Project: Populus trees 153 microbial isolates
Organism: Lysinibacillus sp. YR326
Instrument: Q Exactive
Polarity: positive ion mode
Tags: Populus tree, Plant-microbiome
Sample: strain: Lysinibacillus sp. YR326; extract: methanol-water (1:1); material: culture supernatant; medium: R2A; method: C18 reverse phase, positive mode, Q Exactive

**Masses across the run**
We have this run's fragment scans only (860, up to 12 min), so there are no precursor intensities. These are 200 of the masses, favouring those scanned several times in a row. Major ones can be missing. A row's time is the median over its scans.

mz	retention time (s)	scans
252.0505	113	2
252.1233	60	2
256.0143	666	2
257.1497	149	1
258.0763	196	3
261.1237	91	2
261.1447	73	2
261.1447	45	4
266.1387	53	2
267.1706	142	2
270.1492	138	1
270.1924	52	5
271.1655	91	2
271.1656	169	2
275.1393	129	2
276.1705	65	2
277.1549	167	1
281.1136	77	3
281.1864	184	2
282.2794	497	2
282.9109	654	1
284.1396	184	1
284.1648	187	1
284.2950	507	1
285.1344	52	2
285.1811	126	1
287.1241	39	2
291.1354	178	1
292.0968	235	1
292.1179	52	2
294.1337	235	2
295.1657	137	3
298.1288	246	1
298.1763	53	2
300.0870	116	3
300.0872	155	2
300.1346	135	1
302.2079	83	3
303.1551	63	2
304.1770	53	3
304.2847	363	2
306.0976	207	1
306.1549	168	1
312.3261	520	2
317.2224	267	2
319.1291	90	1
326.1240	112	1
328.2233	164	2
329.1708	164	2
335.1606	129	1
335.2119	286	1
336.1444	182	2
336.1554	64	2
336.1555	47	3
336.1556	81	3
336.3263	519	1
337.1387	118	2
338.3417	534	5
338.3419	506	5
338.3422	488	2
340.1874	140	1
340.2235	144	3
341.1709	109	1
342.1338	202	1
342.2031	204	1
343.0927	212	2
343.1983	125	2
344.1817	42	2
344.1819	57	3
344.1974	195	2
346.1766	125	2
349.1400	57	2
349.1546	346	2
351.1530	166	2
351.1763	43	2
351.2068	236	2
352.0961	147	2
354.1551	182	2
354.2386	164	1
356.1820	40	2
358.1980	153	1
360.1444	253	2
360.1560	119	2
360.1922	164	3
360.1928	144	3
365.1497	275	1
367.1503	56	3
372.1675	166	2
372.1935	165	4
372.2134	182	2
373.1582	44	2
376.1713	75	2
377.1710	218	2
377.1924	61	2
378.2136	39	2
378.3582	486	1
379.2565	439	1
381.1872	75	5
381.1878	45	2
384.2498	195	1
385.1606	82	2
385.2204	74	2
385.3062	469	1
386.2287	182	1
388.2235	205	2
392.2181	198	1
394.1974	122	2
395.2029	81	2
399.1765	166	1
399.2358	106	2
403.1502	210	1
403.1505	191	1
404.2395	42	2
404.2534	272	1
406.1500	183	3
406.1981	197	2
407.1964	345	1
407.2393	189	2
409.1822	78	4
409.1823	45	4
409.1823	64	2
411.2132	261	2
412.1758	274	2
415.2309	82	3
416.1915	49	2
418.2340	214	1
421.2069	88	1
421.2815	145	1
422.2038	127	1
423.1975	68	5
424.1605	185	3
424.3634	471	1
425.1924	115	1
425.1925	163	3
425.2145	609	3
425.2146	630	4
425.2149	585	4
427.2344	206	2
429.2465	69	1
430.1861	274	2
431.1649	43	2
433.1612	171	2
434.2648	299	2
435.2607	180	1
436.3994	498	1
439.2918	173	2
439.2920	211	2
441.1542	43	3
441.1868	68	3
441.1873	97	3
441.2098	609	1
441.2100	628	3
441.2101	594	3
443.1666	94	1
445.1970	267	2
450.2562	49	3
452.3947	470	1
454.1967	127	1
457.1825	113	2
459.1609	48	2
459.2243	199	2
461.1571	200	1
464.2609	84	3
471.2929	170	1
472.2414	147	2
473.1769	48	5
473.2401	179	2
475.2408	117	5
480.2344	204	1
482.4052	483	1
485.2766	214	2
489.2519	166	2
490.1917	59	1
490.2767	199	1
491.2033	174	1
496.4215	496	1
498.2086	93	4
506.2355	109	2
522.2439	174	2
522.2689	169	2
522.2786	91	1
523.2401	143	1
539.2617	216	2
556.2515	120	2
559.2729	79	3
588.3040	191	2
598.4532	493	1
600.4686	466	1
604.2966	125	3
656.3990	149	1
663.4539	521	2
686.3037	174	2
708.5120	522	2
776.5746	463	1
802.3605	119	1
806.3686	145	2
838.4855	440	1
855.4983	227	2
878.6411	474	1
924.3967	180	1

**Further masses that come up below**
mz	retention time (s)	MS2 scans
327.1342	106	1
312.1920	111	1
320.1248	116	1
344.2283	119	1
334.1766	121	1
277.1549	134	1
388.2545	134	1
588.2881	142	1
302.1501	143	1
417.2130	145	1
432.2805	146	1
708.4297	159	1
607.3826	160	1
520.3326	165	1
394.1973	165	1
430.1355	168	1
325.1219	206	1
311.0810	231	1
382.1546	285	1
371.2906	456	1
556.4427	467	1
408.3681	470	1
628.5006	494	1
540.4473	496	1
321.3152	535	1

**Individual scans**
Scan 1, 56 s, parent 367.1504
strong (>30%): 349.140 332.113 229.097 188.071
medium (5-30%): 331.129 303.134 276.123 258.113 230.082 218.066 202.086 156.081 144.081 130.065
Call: Precursor loses H2O to 349.140, H2O + NH3 to 332.113, 2 H2O to 331.129, CH2O2 + H2O to 303.134. [M+H]+ of C17H22N2O7; probably 1-beta-D-Glucopyranosyl-L-tryptophan, NC(Cc1cn(C2OC(CO)C(O)C(O)C2O)c2ccccc12)C(=O)O or a near isomer. Confidence 0.84.

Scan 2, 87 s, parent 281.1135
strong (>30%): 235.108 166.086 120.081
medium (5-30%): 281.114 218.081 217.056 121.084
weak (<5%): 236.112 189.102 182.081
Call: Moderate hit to Asp-Phe, NC(CC(=O)O)C(O)=NC(Cc1ccccc1)C(=O)O; C13H16N2O5 as [M+H]+. The formula is firmer than the structure. (Organic acids and derivatives / Carboxylic acids and derivatives)

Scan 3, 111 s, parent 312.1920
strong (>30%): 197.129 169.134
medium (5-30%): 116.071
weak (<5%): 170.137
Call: Tentatively Pro-Val-Pro, CC(C)C(NC(=O)C1CCCN1)C(=O)N1CCCC1C(=O)O or a related isomer (C15H25N3O4, [M+H]+). Confidence 0.52. Likely class: Carboxylic acids and derivatives.
Structure candidates for C15H25N3O4 [M+H]+, most likely first: 0.30 Pro-Val-Pro, CC(C)C(NC(=O)C1CCCN1)C(=O)N1CCCC1C(=O)O | 0.11 Val-pro-pro, CC(C)C(N)C(=O)N1CCCC1C(=O)N1CCCC1C(=O)O | 0.59 other

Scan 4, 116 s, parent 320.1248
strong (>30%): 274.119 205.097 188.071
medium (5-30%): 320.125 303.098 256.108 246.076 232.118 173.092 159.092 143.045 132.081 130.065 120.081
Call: Precursor loses NH3 to 303.098, CH2O2 to 274.119, CH2O2 + H2O to 256.108. Tentatively aspartyltryptophan, NC(CC(=O)O)C(=O)NC(Cc1c[nH]c2ccccc12)C(=O)O or a related isomer (C15H17N3O5, [M+H]+). Confidence 0.52. Likely class: Carboxylic acids and derivatives.

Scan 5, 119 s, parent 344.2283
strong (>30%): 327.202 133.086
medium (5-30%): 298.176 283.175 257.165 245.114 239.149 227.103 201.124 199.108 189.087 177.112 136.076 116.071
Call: Precursor loses NH3 to 327.202. Likely heptaethylene glycol, OCCOCCOCCOCCOCCOCCOCCO (C14H30O8, [M+NH4]+). Confidence 0.77. Likely class: Organooxygen compounds.
Structure candidates for C14H30O8 [M+NH4]+, most likely first: 0.77 heptaethylene glycol, OCCOCCOCCOCCOCCOCCOCCO | 0.23 other

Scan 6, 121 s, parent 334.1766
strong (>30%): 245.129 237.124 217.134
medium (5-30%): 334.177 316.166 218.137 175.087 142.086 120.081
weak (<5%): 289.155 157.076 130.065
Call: Precursor loses H2O to 316.166. Tentatively Pro-Phe-Ala, CC(NC(=O)C(Cc1ccccc1)NC(=O)C1CCCN1)C(=O)O or a related isomer (C17H23N3O4, [M+H]+). Confidence 0.52. Likely class: Polypeptides.
Structure candidates for C17H23N3O4 [M+H]+, most likely first: 0.37 Pro-Phe-Ala, CC(NC(=O)C(Cc1ccccc1)NC(=O)C1CCCN1)C(=O)O | 0.63 other

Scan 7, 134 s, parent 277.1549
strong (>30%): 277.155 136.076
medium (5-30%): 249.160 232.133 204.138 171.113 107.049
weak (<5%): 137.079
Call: Level 3: C15H20N2O3 | [M+H]+ | Cyclo(Tyr-Leu) or isomer | CC(C)CC1NC(=O)C(Cc2ccc(O)cc2)NC1=O

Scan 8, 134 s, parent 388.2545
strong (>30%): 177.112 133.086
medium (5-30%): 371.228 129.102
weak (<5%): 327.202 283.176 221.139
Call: Octaethylene glycol, OCCOCCOCCOCCOCCOCCOCCOCCO; C16H34O9, [M+NH4]+. No standard was run. Confidence 0.91.
Structure candidates for C16H34O9 [M+NH4]+, most likely first: 0.91 Octaethylene glycol, OCCOCCOCCOCCOCCOCCOCCOCCO | 0.09 other

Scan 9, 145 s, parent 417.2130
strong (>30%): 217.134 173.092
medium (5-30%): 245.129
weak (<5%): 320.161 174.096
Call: Tentatively O=C(O)CNC(=O)C1CCCN1C(=O)C(Cc1ccccc1)NC(=O)C1CCCN1 or a related isomer (C21H28N4O5, [M+H]+). Confidence 0.52.

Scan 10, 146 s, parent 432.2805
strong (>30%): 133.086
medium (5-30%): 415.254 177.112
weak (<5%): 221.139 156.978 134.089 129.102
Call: Precursor loses NH3 to 415.254. [M+NH4]+ of C18H38O10; probably Nonaethylene glycol, OCCOCCOCCOCCOCCOCCOCCOCCOCCO or a near isomer. Confidence 0.81. Likely class: Organooxygen compounds.
Structure candidates for C18H38O10 [M+NH4]+, most likely first: 0.37 Nonaethylene glycol, OCCOCCOCCOCCOCCOCCOCCOCCOCCO | 0.63 other

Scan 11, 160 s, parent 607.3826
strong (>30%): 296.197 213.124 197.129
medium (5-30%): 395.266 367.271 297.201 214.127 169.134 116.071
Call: Tentatively CC(C)C(NC(=O)C1CCCN1)C(=O)NC(C(=O)NC(C(=O)N1CCCC1C(=O)N1CCCC1C(=O)O)C(C)C)C(C)C or a related isomer (C30H50N6O7, [M+H]+). Confidence 0.65. Likely class: Polypeptides.

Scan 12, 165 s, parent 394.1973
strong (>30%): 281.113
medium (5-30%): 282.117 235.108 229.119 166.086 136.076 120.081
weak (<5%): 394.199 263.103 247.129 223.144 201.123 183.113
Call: Tentatively Leu-Asp-Phe, CC(C)CC(N)C(=O)NC(CC(=O)O)C(=O)NC(Cc1ccccc1)C(=O)O or a related isomer (C19H27N3O6, [M+H]+). Confidence 0.50.

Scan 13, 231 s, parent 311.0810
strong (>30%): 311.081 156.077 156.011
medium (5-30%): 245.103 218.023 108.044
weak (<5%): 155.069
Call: Neutral formula C12H14N4O4S ([M+H]+); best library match Sulfadimethoxine, SMILES N(c1cc(OC)nc(OC)n1)S(=O)(=O)c1ccc(N)cc1.

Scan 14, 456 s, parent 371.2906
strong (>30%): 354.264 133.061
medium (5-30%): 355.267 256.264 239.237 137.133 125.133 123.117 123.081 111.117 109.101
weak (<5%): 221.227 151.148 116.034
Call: Precursor loses NH3 to 354.264. [M+H]+ of C20H38N2O4; probably 4-amino-2-(hexadecanoylamino)-4-oxobutanoic acid, CCCCCCCCCCCCCCCC(=O)NC(CC(N)=O)C(=O)O or a near isomer. Confidence 0.87. Likely class: Carboxylic acids and derivatives.
Structure candidates for C20H38N2O4 [M+H]+, most likely first: 0.47 4-amino-2-(hexadecanoylamino)-4-oxobutanoic acid, CCCCCCCCCCCCCCCC(=O)NC(CC(N)=O)C(=O)O | 0.53 other

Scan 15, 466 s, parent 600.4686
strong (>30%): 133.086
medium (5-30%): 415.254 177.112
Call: [M+NH4]+ of C30H62O10; probably Polidocanol, CCCCCCCCCCCCOCCOCCOCCOCCOCCOCCOCCOCCOCCO or a near isomer. Confidence 0.76.

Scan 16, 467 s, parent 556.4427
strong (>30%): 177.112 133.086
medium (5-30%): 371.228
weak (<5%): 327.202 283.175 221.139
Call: Tentatively Octaethylene glycol monododecyl ether, CCCCCCCCCCCCOCCOCCOCCOCCOCCOCCOCCOCCO or a related isomer (C28H58O9, [M+NH4]+). Confidence 0.68.

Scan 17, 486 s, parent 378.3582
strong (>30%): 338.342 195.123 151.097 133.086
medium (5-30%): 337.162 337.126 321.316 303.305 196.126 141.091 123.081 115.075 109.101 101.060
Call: Tentatively 2-[2-(2-pentadecoxyethoxy)ethoxy]ethanol, CCCCCCCCCCCCCCCOCCOCCOCCO or a related isomer (C21H44O4, [M+NH4]+). Confidence 0.53.

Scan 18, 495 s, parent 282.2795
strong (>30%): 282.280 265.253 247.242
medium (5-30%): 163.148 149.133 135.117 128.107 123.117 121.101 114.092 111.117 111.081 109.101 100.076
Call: Precursor loses NH3 to 265.253, H2O + NH3 to 247.242. A weak lead: FA 18:1 amide, C18H35NO, [M+H]+. Confidence 0.52.

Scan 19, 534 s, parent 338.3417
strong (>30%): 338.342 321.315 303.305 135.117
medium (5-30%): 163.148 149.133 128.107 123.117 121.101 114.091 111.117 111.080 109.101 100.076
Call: C22H43NO, seen as [M+H]+: FA 22:1 amide.

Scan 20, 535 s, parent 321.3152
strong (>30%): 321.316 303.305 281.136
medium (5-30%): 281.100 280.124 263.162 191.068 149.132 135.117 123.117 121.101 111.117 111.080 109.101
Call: Elutes with scan 19, and the two masses fit one molecule, C22H43NO, as [M+H]+ there and [M+H-NH3]+ here. From this scan alone: Precursor loses H2O to 303.305. A weak lead: FA 22:1, C22H42O2, [M+H-H2O]+.

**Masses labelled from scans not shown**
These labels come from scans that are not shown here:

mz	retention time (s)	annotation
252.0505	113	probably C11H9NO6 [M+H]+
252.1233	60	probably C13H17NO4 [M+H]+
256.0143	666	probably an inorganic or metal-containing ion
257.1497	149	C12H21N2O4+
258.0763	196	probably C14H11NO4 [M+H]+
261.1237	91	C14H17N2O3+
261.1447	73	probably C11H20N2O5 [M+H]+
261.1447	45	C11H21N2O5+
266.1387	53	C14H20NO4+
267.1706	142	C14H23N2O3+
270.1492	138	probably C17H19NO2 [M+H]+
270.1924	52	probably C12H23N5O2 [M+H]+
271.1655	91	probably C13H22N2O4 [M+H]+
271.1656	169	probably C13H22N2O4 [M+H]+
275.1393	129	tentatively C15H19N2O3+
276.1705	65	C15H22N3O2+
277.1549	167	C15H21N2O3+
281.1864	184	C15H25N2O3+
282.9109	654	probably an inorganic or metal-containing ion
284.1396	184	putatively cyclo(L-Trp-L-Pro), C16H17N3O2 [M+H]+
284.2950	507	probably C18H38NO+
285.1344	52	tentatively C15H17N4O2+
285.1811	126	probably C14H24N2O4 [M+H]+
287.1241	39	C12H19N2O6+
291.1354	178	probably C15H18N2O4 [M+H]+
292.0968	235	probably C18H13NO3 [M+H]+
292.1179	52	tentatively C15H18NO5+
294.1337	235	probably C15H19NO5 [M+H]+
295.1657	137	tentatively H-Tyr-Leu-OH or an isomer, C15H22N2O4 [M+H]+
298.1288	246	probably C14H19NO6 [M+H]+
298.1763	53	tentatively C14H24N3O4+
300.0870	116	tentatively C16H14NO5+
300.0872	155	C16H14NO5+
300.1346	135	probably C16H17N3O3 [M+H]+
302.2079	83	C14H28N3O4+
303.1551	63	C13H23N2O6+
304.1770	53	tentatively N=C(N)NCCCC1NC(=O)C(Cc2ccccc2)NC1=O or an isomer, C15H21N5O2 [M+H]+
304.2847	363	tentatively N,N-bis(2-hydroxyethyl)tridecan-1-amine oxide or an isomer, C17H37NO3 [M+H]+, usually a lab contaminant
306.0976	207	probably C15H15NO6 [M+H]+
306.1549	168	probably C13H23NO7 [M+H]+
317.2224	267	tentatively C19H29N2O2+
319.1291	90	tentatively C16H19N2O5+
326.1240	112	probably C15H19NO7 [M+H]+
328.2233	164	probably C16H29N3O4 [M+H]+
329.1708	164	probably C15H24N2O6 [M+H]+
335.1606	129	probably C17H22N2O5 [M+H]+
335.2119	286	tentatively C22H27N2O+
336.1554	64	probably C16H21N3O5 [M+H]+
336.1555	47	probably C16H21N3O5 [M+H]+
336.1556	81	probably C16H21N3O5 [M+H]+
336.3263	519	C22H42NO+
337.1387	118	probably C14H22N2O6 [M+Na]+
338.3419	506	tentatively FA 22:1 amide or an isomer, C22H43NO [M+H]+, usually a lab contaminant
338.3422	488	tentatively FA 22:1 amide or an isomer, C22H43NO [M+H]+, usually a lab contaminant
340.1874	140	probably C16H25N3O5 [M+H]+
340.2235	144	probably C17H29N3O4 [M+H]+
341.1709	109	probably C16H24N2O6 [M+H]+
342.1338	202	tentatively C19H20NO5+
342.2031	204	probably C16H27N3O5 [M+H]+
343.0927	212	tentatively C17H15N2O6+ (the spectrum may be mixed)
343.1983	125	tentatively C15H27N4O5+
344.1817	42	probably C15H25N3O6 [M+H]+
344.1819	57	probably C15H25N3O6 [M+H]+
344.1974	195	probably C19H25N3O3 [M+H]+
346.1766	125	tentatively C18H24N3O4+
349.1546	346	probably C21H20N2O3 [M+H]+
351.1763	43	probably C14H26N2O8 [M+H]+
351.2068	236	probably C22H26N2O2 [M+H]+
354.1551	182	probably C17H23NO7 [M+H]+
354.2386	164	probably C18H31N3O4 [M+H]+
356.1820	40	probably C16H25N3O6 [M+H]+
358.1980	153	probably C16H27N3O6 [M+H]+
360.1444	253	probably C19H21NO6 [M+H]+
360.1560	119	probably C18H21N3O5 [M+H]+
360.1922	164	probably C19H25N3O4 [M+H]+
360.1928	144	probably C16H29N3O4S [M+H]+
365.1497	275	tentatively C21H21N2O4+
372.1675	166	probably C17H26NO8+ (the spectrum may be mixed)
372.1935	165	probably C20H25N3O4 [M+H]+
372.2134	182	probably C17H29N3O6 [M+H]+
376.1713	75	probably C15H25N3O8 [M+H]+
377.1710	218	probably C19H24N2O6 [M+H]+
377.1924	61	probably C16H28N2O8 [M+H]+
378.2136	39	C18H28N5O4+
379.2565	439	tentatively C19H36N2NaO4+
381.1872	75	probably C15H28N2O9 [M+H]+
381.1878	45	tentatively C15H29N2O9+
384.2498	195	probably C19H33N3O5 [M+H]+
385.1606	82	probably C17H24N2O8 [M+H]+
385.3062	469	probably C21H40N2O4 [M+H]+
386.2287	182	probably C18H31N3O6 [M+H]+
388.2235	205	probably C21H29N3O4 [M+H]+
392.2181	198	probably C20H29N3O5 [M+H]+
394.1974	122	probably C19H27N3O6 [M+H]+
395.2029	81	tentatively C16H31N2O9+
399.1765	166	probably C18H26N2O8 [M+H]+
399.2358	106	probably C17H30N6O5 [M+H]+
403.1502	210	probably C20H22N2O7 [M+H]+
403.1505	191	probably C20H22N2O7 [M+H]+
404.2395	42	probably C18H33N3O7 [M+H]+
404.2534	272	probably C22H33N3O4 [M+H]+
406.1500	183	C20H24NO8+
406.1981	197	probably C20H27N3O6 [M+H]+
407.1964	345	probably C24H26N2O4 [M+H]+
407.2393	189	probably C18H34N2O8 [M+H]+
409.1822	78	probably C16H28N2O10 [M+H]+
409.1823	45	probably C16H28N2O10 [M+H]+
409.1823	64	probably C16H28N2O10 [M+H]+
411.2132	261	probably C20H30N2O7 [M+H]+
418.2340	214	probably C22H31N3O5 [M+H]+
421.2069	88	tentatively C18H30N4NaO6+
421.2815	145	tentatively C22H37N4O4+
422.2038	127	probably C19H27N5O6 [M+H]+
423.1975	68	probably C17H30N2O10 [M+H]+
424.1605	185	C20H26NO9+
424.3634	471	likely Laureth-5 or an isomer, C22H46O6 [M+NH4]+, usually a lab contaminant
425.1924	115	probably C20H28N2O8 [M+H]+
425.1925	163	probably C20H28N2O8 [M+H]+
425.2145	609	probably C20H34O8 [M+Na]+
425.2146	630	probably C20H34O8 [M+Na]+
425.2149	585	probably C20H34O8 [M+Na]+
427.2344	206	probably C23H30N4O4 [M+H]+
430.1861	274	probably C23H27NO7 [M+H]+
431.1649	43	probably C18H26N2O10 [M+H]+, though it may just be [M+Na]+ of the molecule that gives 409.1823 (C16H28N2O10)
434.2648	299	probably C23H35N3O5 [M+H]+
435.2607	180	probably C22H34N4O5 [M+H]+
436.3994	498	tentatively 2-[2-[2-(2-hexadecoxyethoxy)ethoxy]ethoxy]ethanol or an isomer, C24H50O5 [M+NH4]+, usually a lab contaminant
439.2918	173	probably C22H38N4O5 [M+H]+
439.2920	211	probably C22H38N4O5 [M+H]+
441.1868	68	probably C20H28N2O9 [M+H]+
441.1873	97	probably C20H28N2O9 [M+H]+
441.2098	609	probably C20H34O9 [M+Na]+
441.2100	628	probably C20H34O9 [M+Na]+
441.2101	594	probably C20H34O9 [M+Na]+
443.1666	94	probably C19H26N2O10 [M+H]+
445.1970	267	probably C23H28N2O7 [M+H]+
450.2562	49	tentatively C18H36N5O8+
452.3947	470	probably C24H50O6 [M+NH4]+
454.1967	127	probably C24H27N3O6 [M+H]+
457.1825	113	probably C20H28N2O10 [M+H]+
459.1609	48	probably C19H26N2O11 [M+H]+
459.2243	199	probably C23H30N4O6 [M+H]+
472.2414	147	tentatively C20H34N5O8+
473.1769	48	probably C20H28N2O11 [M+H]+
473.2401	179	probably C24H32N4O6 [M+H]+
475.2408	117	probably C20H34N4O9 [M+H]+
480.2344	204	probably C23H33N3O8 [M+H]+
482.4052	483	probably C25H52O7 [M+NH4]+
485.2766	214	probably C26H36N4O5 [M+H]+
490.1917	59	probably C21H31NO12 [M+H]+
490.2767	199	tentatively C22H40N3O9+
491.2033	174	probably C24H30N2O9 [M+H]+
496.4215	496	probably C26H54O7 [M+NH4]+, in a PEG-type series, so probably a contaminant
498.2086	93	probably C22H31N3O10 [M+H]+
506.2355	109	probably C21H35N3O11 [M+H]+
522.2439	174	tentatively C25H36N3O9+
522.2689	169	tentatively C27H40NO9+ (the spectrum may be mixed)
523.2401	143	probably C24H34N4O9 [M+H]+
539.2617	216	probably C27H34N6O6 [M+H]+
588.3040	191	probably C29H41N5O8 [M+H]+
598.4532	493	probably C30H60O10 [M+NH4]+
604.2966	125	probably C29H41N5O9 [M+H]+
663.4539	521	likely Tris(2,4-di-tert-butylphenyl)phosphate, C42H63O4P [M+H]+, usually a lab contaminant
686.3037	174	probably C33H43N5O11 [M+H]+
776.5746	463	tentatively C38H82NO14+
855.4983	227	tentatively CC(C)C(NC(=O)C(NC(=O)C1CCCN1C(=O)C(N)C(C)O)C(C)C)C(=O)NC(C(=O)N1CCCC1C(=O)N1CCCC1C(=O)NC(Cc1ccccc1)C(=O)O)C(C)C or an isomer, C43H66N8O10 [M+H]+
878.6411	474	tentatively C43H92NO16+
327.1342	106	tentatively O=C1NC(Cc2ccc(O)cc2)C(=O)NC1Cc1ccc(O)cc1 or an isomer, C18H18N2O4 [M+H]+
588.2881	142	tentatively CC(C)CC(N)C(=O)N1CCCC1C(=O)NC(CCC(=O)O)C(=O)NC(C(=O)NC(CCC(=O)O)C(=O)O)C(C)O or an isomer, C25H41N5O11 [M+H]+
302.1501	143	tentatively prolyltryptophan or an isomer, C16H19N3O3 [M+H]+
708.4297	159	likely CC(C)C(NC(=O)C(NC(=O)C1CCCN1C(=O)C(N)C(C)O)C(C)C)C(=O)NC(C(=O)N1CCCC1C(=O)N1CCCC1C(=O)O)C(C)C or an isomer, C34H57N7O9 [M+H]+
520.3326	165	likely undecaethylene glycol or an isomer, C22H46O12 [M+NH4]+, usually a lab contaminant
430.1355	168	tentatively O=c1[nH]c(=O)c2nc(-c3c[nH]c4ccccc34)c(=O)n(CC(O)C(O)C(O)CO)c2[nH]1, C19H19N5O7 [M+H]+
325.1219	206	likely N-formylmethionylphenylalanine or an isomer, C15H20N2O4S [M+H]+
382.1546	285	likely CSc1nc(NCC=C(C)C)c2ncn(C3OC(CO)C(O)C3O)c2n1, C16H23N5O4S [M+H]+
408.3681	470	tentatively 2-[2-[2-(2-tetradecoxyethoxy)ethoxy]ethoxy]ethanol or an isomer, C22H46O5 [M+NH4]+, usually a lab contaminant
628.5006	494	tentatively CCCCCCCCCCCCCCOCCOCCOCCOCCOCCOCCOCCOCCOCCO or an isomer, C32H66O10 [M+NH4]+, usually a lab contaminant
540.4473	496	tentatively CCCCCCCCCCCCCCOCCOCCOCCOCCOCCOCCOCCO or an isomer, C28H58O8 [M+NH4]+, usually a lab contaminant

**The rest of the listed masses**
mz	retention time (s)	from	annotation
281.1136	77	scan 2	tentatively Asp-Phe or an isomer, C13H16N2O5 [M+H]+
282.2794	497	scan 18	tentatively FA 18:1 amide, C18H35NO [M+H]+, usually a lab contaminant
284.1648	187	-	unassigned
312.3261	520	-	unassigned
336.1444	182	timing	probably [M+H-H2O]+ of the molecule that gives 354.1551 (C17H23NO7)
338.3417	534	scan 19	putatively FA 22:1 amide, C22H43NO [M+H]+, usually a lab contaminant
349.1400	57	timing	probably [M+H-H2O]+ of the molecule that gives 367.1503 (likely 1-beta-D-Glucopyranosyl-L-tryptophan or an isomer)
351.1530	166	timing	probably [M+Na]+ of the molecule that gives 329.1708 (C15H24N2O6)
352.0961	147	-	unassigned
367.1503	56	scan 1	likely 1-beta-D-Glucopyranosyl-L-tryptophan or an isomer, C17H22N2O7 [M+H]+
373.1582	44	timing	probably [M+Na]+ of the molecule that gives 351.1763 (C14H26N2O8)
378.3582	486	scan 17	tentatively 2-[2-(2-pentadecoxyethoxy)ethoxy]ethanol or an isomer, C21H44O4 [M+NH4]+, usually a lab contaminant
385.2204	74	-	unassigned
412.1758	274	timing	probably [M+H-H2O]+ of the molecule that gives 430.1861 (C23H27NO7)
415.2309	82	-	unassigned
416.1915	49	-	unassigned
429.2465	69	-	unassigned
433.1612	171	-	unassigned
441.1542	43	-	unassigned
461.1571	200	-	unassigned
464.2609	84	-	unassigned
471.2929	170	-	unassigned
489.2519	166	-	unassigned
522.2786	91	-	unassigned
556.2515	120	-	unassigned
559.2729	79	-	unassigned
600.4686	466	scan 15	likely Polidocanol or an isomer, C30H62O10 [M+NH4]+, usually a lab contaminant
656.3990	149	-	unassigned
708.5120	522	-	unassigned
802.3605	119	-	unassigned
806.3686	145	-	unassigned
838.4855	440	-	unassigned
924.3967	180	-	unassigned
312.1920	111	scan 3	tentatively Pro-Val-Pro or an isomer, C15H25N3O4 [M+H]+
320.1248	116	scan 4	tentatively aspartyltryptophan or an isomer, C15H17N3O5 [M+H]+
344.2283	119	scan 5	likely heptaethylene glycol, C14H30O8 [M+NH4]+, usually a lab contaminant
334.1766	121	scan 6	tentatively Pro-Phe-Ala or an isomer, C17H23N3O4 [M+H]+
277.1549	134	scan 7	tentatively Cyclo(Tyr-Leu) or an isomer, C15H20N2O3 [M+H]+
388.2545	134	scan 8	Octaethylene glycol, C16H34O9 [M+NH4]+, usually a lab contaminant
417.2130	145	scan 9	tentatively O=C(O)CNC(=O)C1CCCN1C(=O)C(Cc1ccccc1)NC(=O)C1CCCN1 or an isomer, C21H28N4O5 [M+H]+
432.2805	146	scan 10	likely Nonaethylene glycol or an isomer, C18H38O10 [M+NH4]+, usually a lab contaminant
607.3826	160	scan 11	tentatively CC(C)C(NC(=O)C1CCCN1)C(=O)NC(C(=O)NC(C(=O)N1CCCC1C(=O)N1CCCC1C(=O)O)C(C)C)C(C)C or an isomer, C30H50N6O7 [M+H]+
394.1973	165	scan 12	tentatively Leu-Asp-Phe or an isomer, C19H27N3O6 [M+H]+
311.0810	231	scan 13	putatively Sulfadimethoxine, C12H14N4O4S [M+H]+, often an added standard
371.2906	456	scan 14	likely 4-amino-2-(hexadecanoylamino)-4-oxobutanoic acid or an isomer, C20H38N2O4 [M+H]+
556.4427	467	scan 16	tentatively Octaethylene glycol monododecyl ether or an isomer, C28H58O9 [M+NH4]+, usually a lab contaminant
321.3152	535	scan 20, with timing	tentatively FA 22:1, C22H42O2 [M+H-H2O]+, though it may just be [M+H-NH3]+ of the molecule that gives 338.3417 (putatively FA 22:1 amide), usually a lab contaminant

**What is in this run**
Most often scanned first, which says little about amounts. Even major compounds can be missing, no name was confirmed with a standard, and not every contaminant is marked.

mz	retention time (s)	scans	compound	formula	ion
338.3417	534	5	putatively FA 22:1 amide, usually a lab contaminant	C22H43NO	[M+H]+
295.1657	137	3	tentatively H-Tyr-Leu-OH or an isomer	C15H22N2O4	[M+H]+
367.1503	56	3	likely 1-beta-D-Glucopyranosyl-L-tryptophan or an isomer	C17H22N2O7	[M+H]+
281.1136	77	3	tentatively Asp-Phe or an isomer	C13H16N2O5	[M+H]+
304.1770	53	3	tentatively N=C(N)NCCCC1NC(=O)C(Cc2ccccc2)NC1=O or an isomer	C15H21N5O2	[M+H]+
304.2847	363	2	tentatively N,N-bis(2-hydroxyethyl)tridecan-1-amine oxide or an isomer, usually a lab contaminant	C17H37NO3	[M+H]+
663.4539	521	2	likely Tris(2,4-di-tert-butylphenyl)phosphate, usually a lab contaminant	C42H63O4P	[M+H]+
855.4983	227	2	tentatively CC(C)C(NC(=O)C(NC(=O)C1CCCN1C(=O)C(N)C(C)O)C(C)C)C(=O)NC(C(=O)N1CCCC1C(=O)N1CCCC1C(=O)NC(Cc1ccccc1)C(=O)O)C(C)C or an isomer	C43H66N8O10	[M+H]+
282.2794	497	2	tentatively FA 18:1 amide, usually a lab contaminant	C18H35NO	[M+H]+
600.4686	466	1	likely Polidocanol or an isomer, usually a lab contaminant	C30H62O10	[M+NH4]+
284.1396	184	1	putatively cyclo(L-Trp-L-Pro)	C16H17N3O2	[M+H]+
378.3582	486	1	tentatively 2-[2-(2-pentadecoxyethoxy)ethoxy]ethanol or an isomer, usually a lab contaminant	C21H44O4	[M+NH4]+
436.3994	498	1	tentatively 2-[2-[2-(2-hexadecoxyethoxy)ethoxy]ethoxy]ethanol or an isomer, usually a lab contaminant	C24H50O5	[M+NH4]+
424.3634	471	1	likely Laureth-5 or an isomer, usually a lab contaminant	C22H46O6	[M+NH4]+
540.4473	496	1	tentatively CCCCCCCCCCCCCCOCCOCCOCCOCCOCCOCCOCCO or an isomer, usually a lab contaminant	C28H58O8	[M+NH4]+
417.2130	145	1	tentatively O=C(O)CNC(=O)C1CCCN1C(=O)C(Cc1ccccc1)NC(=O)C1CCCN1 or an isomer	C21H28N4O5	[M+H]+
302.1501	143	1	tentatively prolyltryptophan or an isomer	C16H19N3O3	[M+H]+
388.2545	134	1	Octaethylene glycol, usually a lab contaminant	C16H34O9	[M+NH4]+
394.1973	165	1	tentatively Leu-Asp-Phe or an isomer	C19H27N3O6	[M+H]+
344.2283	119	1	likely heptaethylene glycol, usually a lab contaminant	C14H30O8	[M+NH4]+
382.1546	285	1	likely CSc1nc(NCC=C(C)C)c2ncn(C3OC(CO)C(O)C3O)c2n1	C16H23N5O4S	[M+H]+
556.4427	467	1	tentatively Octaethylene glycol monododecyl ether or an isomer, usually a lab contaminant	C28H58O9	[M+NH4]+
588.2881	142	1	tentatively CC(C)CC(N)C(=O)N1CCCC1C(=O)NC(CCC(=O)O)C(=O)NC(C(=O)NC(CCC(=O)O)C(=O)O)C(C)O or an isomer	C25H41N5O11	[M+H]+
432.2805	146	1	likely Nonaethylene glycol or an isomer, usually a lab contaminant	C18H38O10	[M+NH4]+
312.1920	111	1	tentatively Pro-Val-Pro or an isomer	C15H25N3O4	[M+H]+
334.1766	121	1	tentatively Pro-Phe-Ala or an isomer	C17H23N3O4	[M+H]+
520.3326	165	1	likely undecaethylene glycol or an isomer, usually a lab contaminant	C22H46O12	[M+NH4]+
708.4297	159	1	likely CC(C)C(NC(=O)C(NC(=O)C1CCCN1C(=O)C(N)C(C)O)C(C)C)C(=O)NC(C(=O)N1CCCC1C(=O)N1CCCC1C(=O)O)C(C)C or an isomer	C34H57N7O9	[M+H]+
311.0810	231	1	putatively Sulfadimethoxine, often an added standard	C12H14N4O4S	[M+H]+
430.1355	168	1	tentatively O=c1[nH]c(=O)c2nc(-c3c[nH]c4ccccc34)c(=O)n(CC(O)C(O)C(O)CO)c2[nH]1	C19H19N5O7	[M+H]+
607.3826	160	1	tentatively CC(C)C(NC(=O)C1CCCN1)C(=O)NC(C(=O)NC(C(=O)N1CCCC1C(=O)N1CCCC1C(=O)O)C(C)C)C(C)C or an isomer	C30H50N6O7	[M+H]+
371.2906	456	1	likely 4-amino-2-(hexadecanoylamino)-4-oxobutanoic acid or an isomer	C20H38N2O4	[M+H]+
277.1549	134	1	tentatively Cyclo(Tyr-Leu) or an isomer	C15H20N2O3	[M+H]+
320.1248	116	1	tentatively aspartyltryptophan or an isomer	C15H17N3O5	[M+H]+
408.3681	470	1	tentatively 2-[2-[2-(2-tetradecoxyethoxy)ethoxy]ethoxy]ethanol or an isomer, usually a lab contaminant	C22H46O5	[M+NH4]+
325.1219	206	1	likely N-formylmethionylphenylalanine or an isomer	C15H20N2O4S	[M+H]+
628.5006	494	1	tentatively CCCCCCCCCCCCCCOCCOCCOCCOCCOCCOCCOCCOCCOCCO or an isomer, usually a lab contaminant	C32H66O10	[M+NH4]+
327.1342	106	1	tentatively O=C1NC(Cc2ccc(O)cc2)C(=O)NC1Cc1ccc(O)cc1 or an isomer	C18H18N2O4	[M+H]+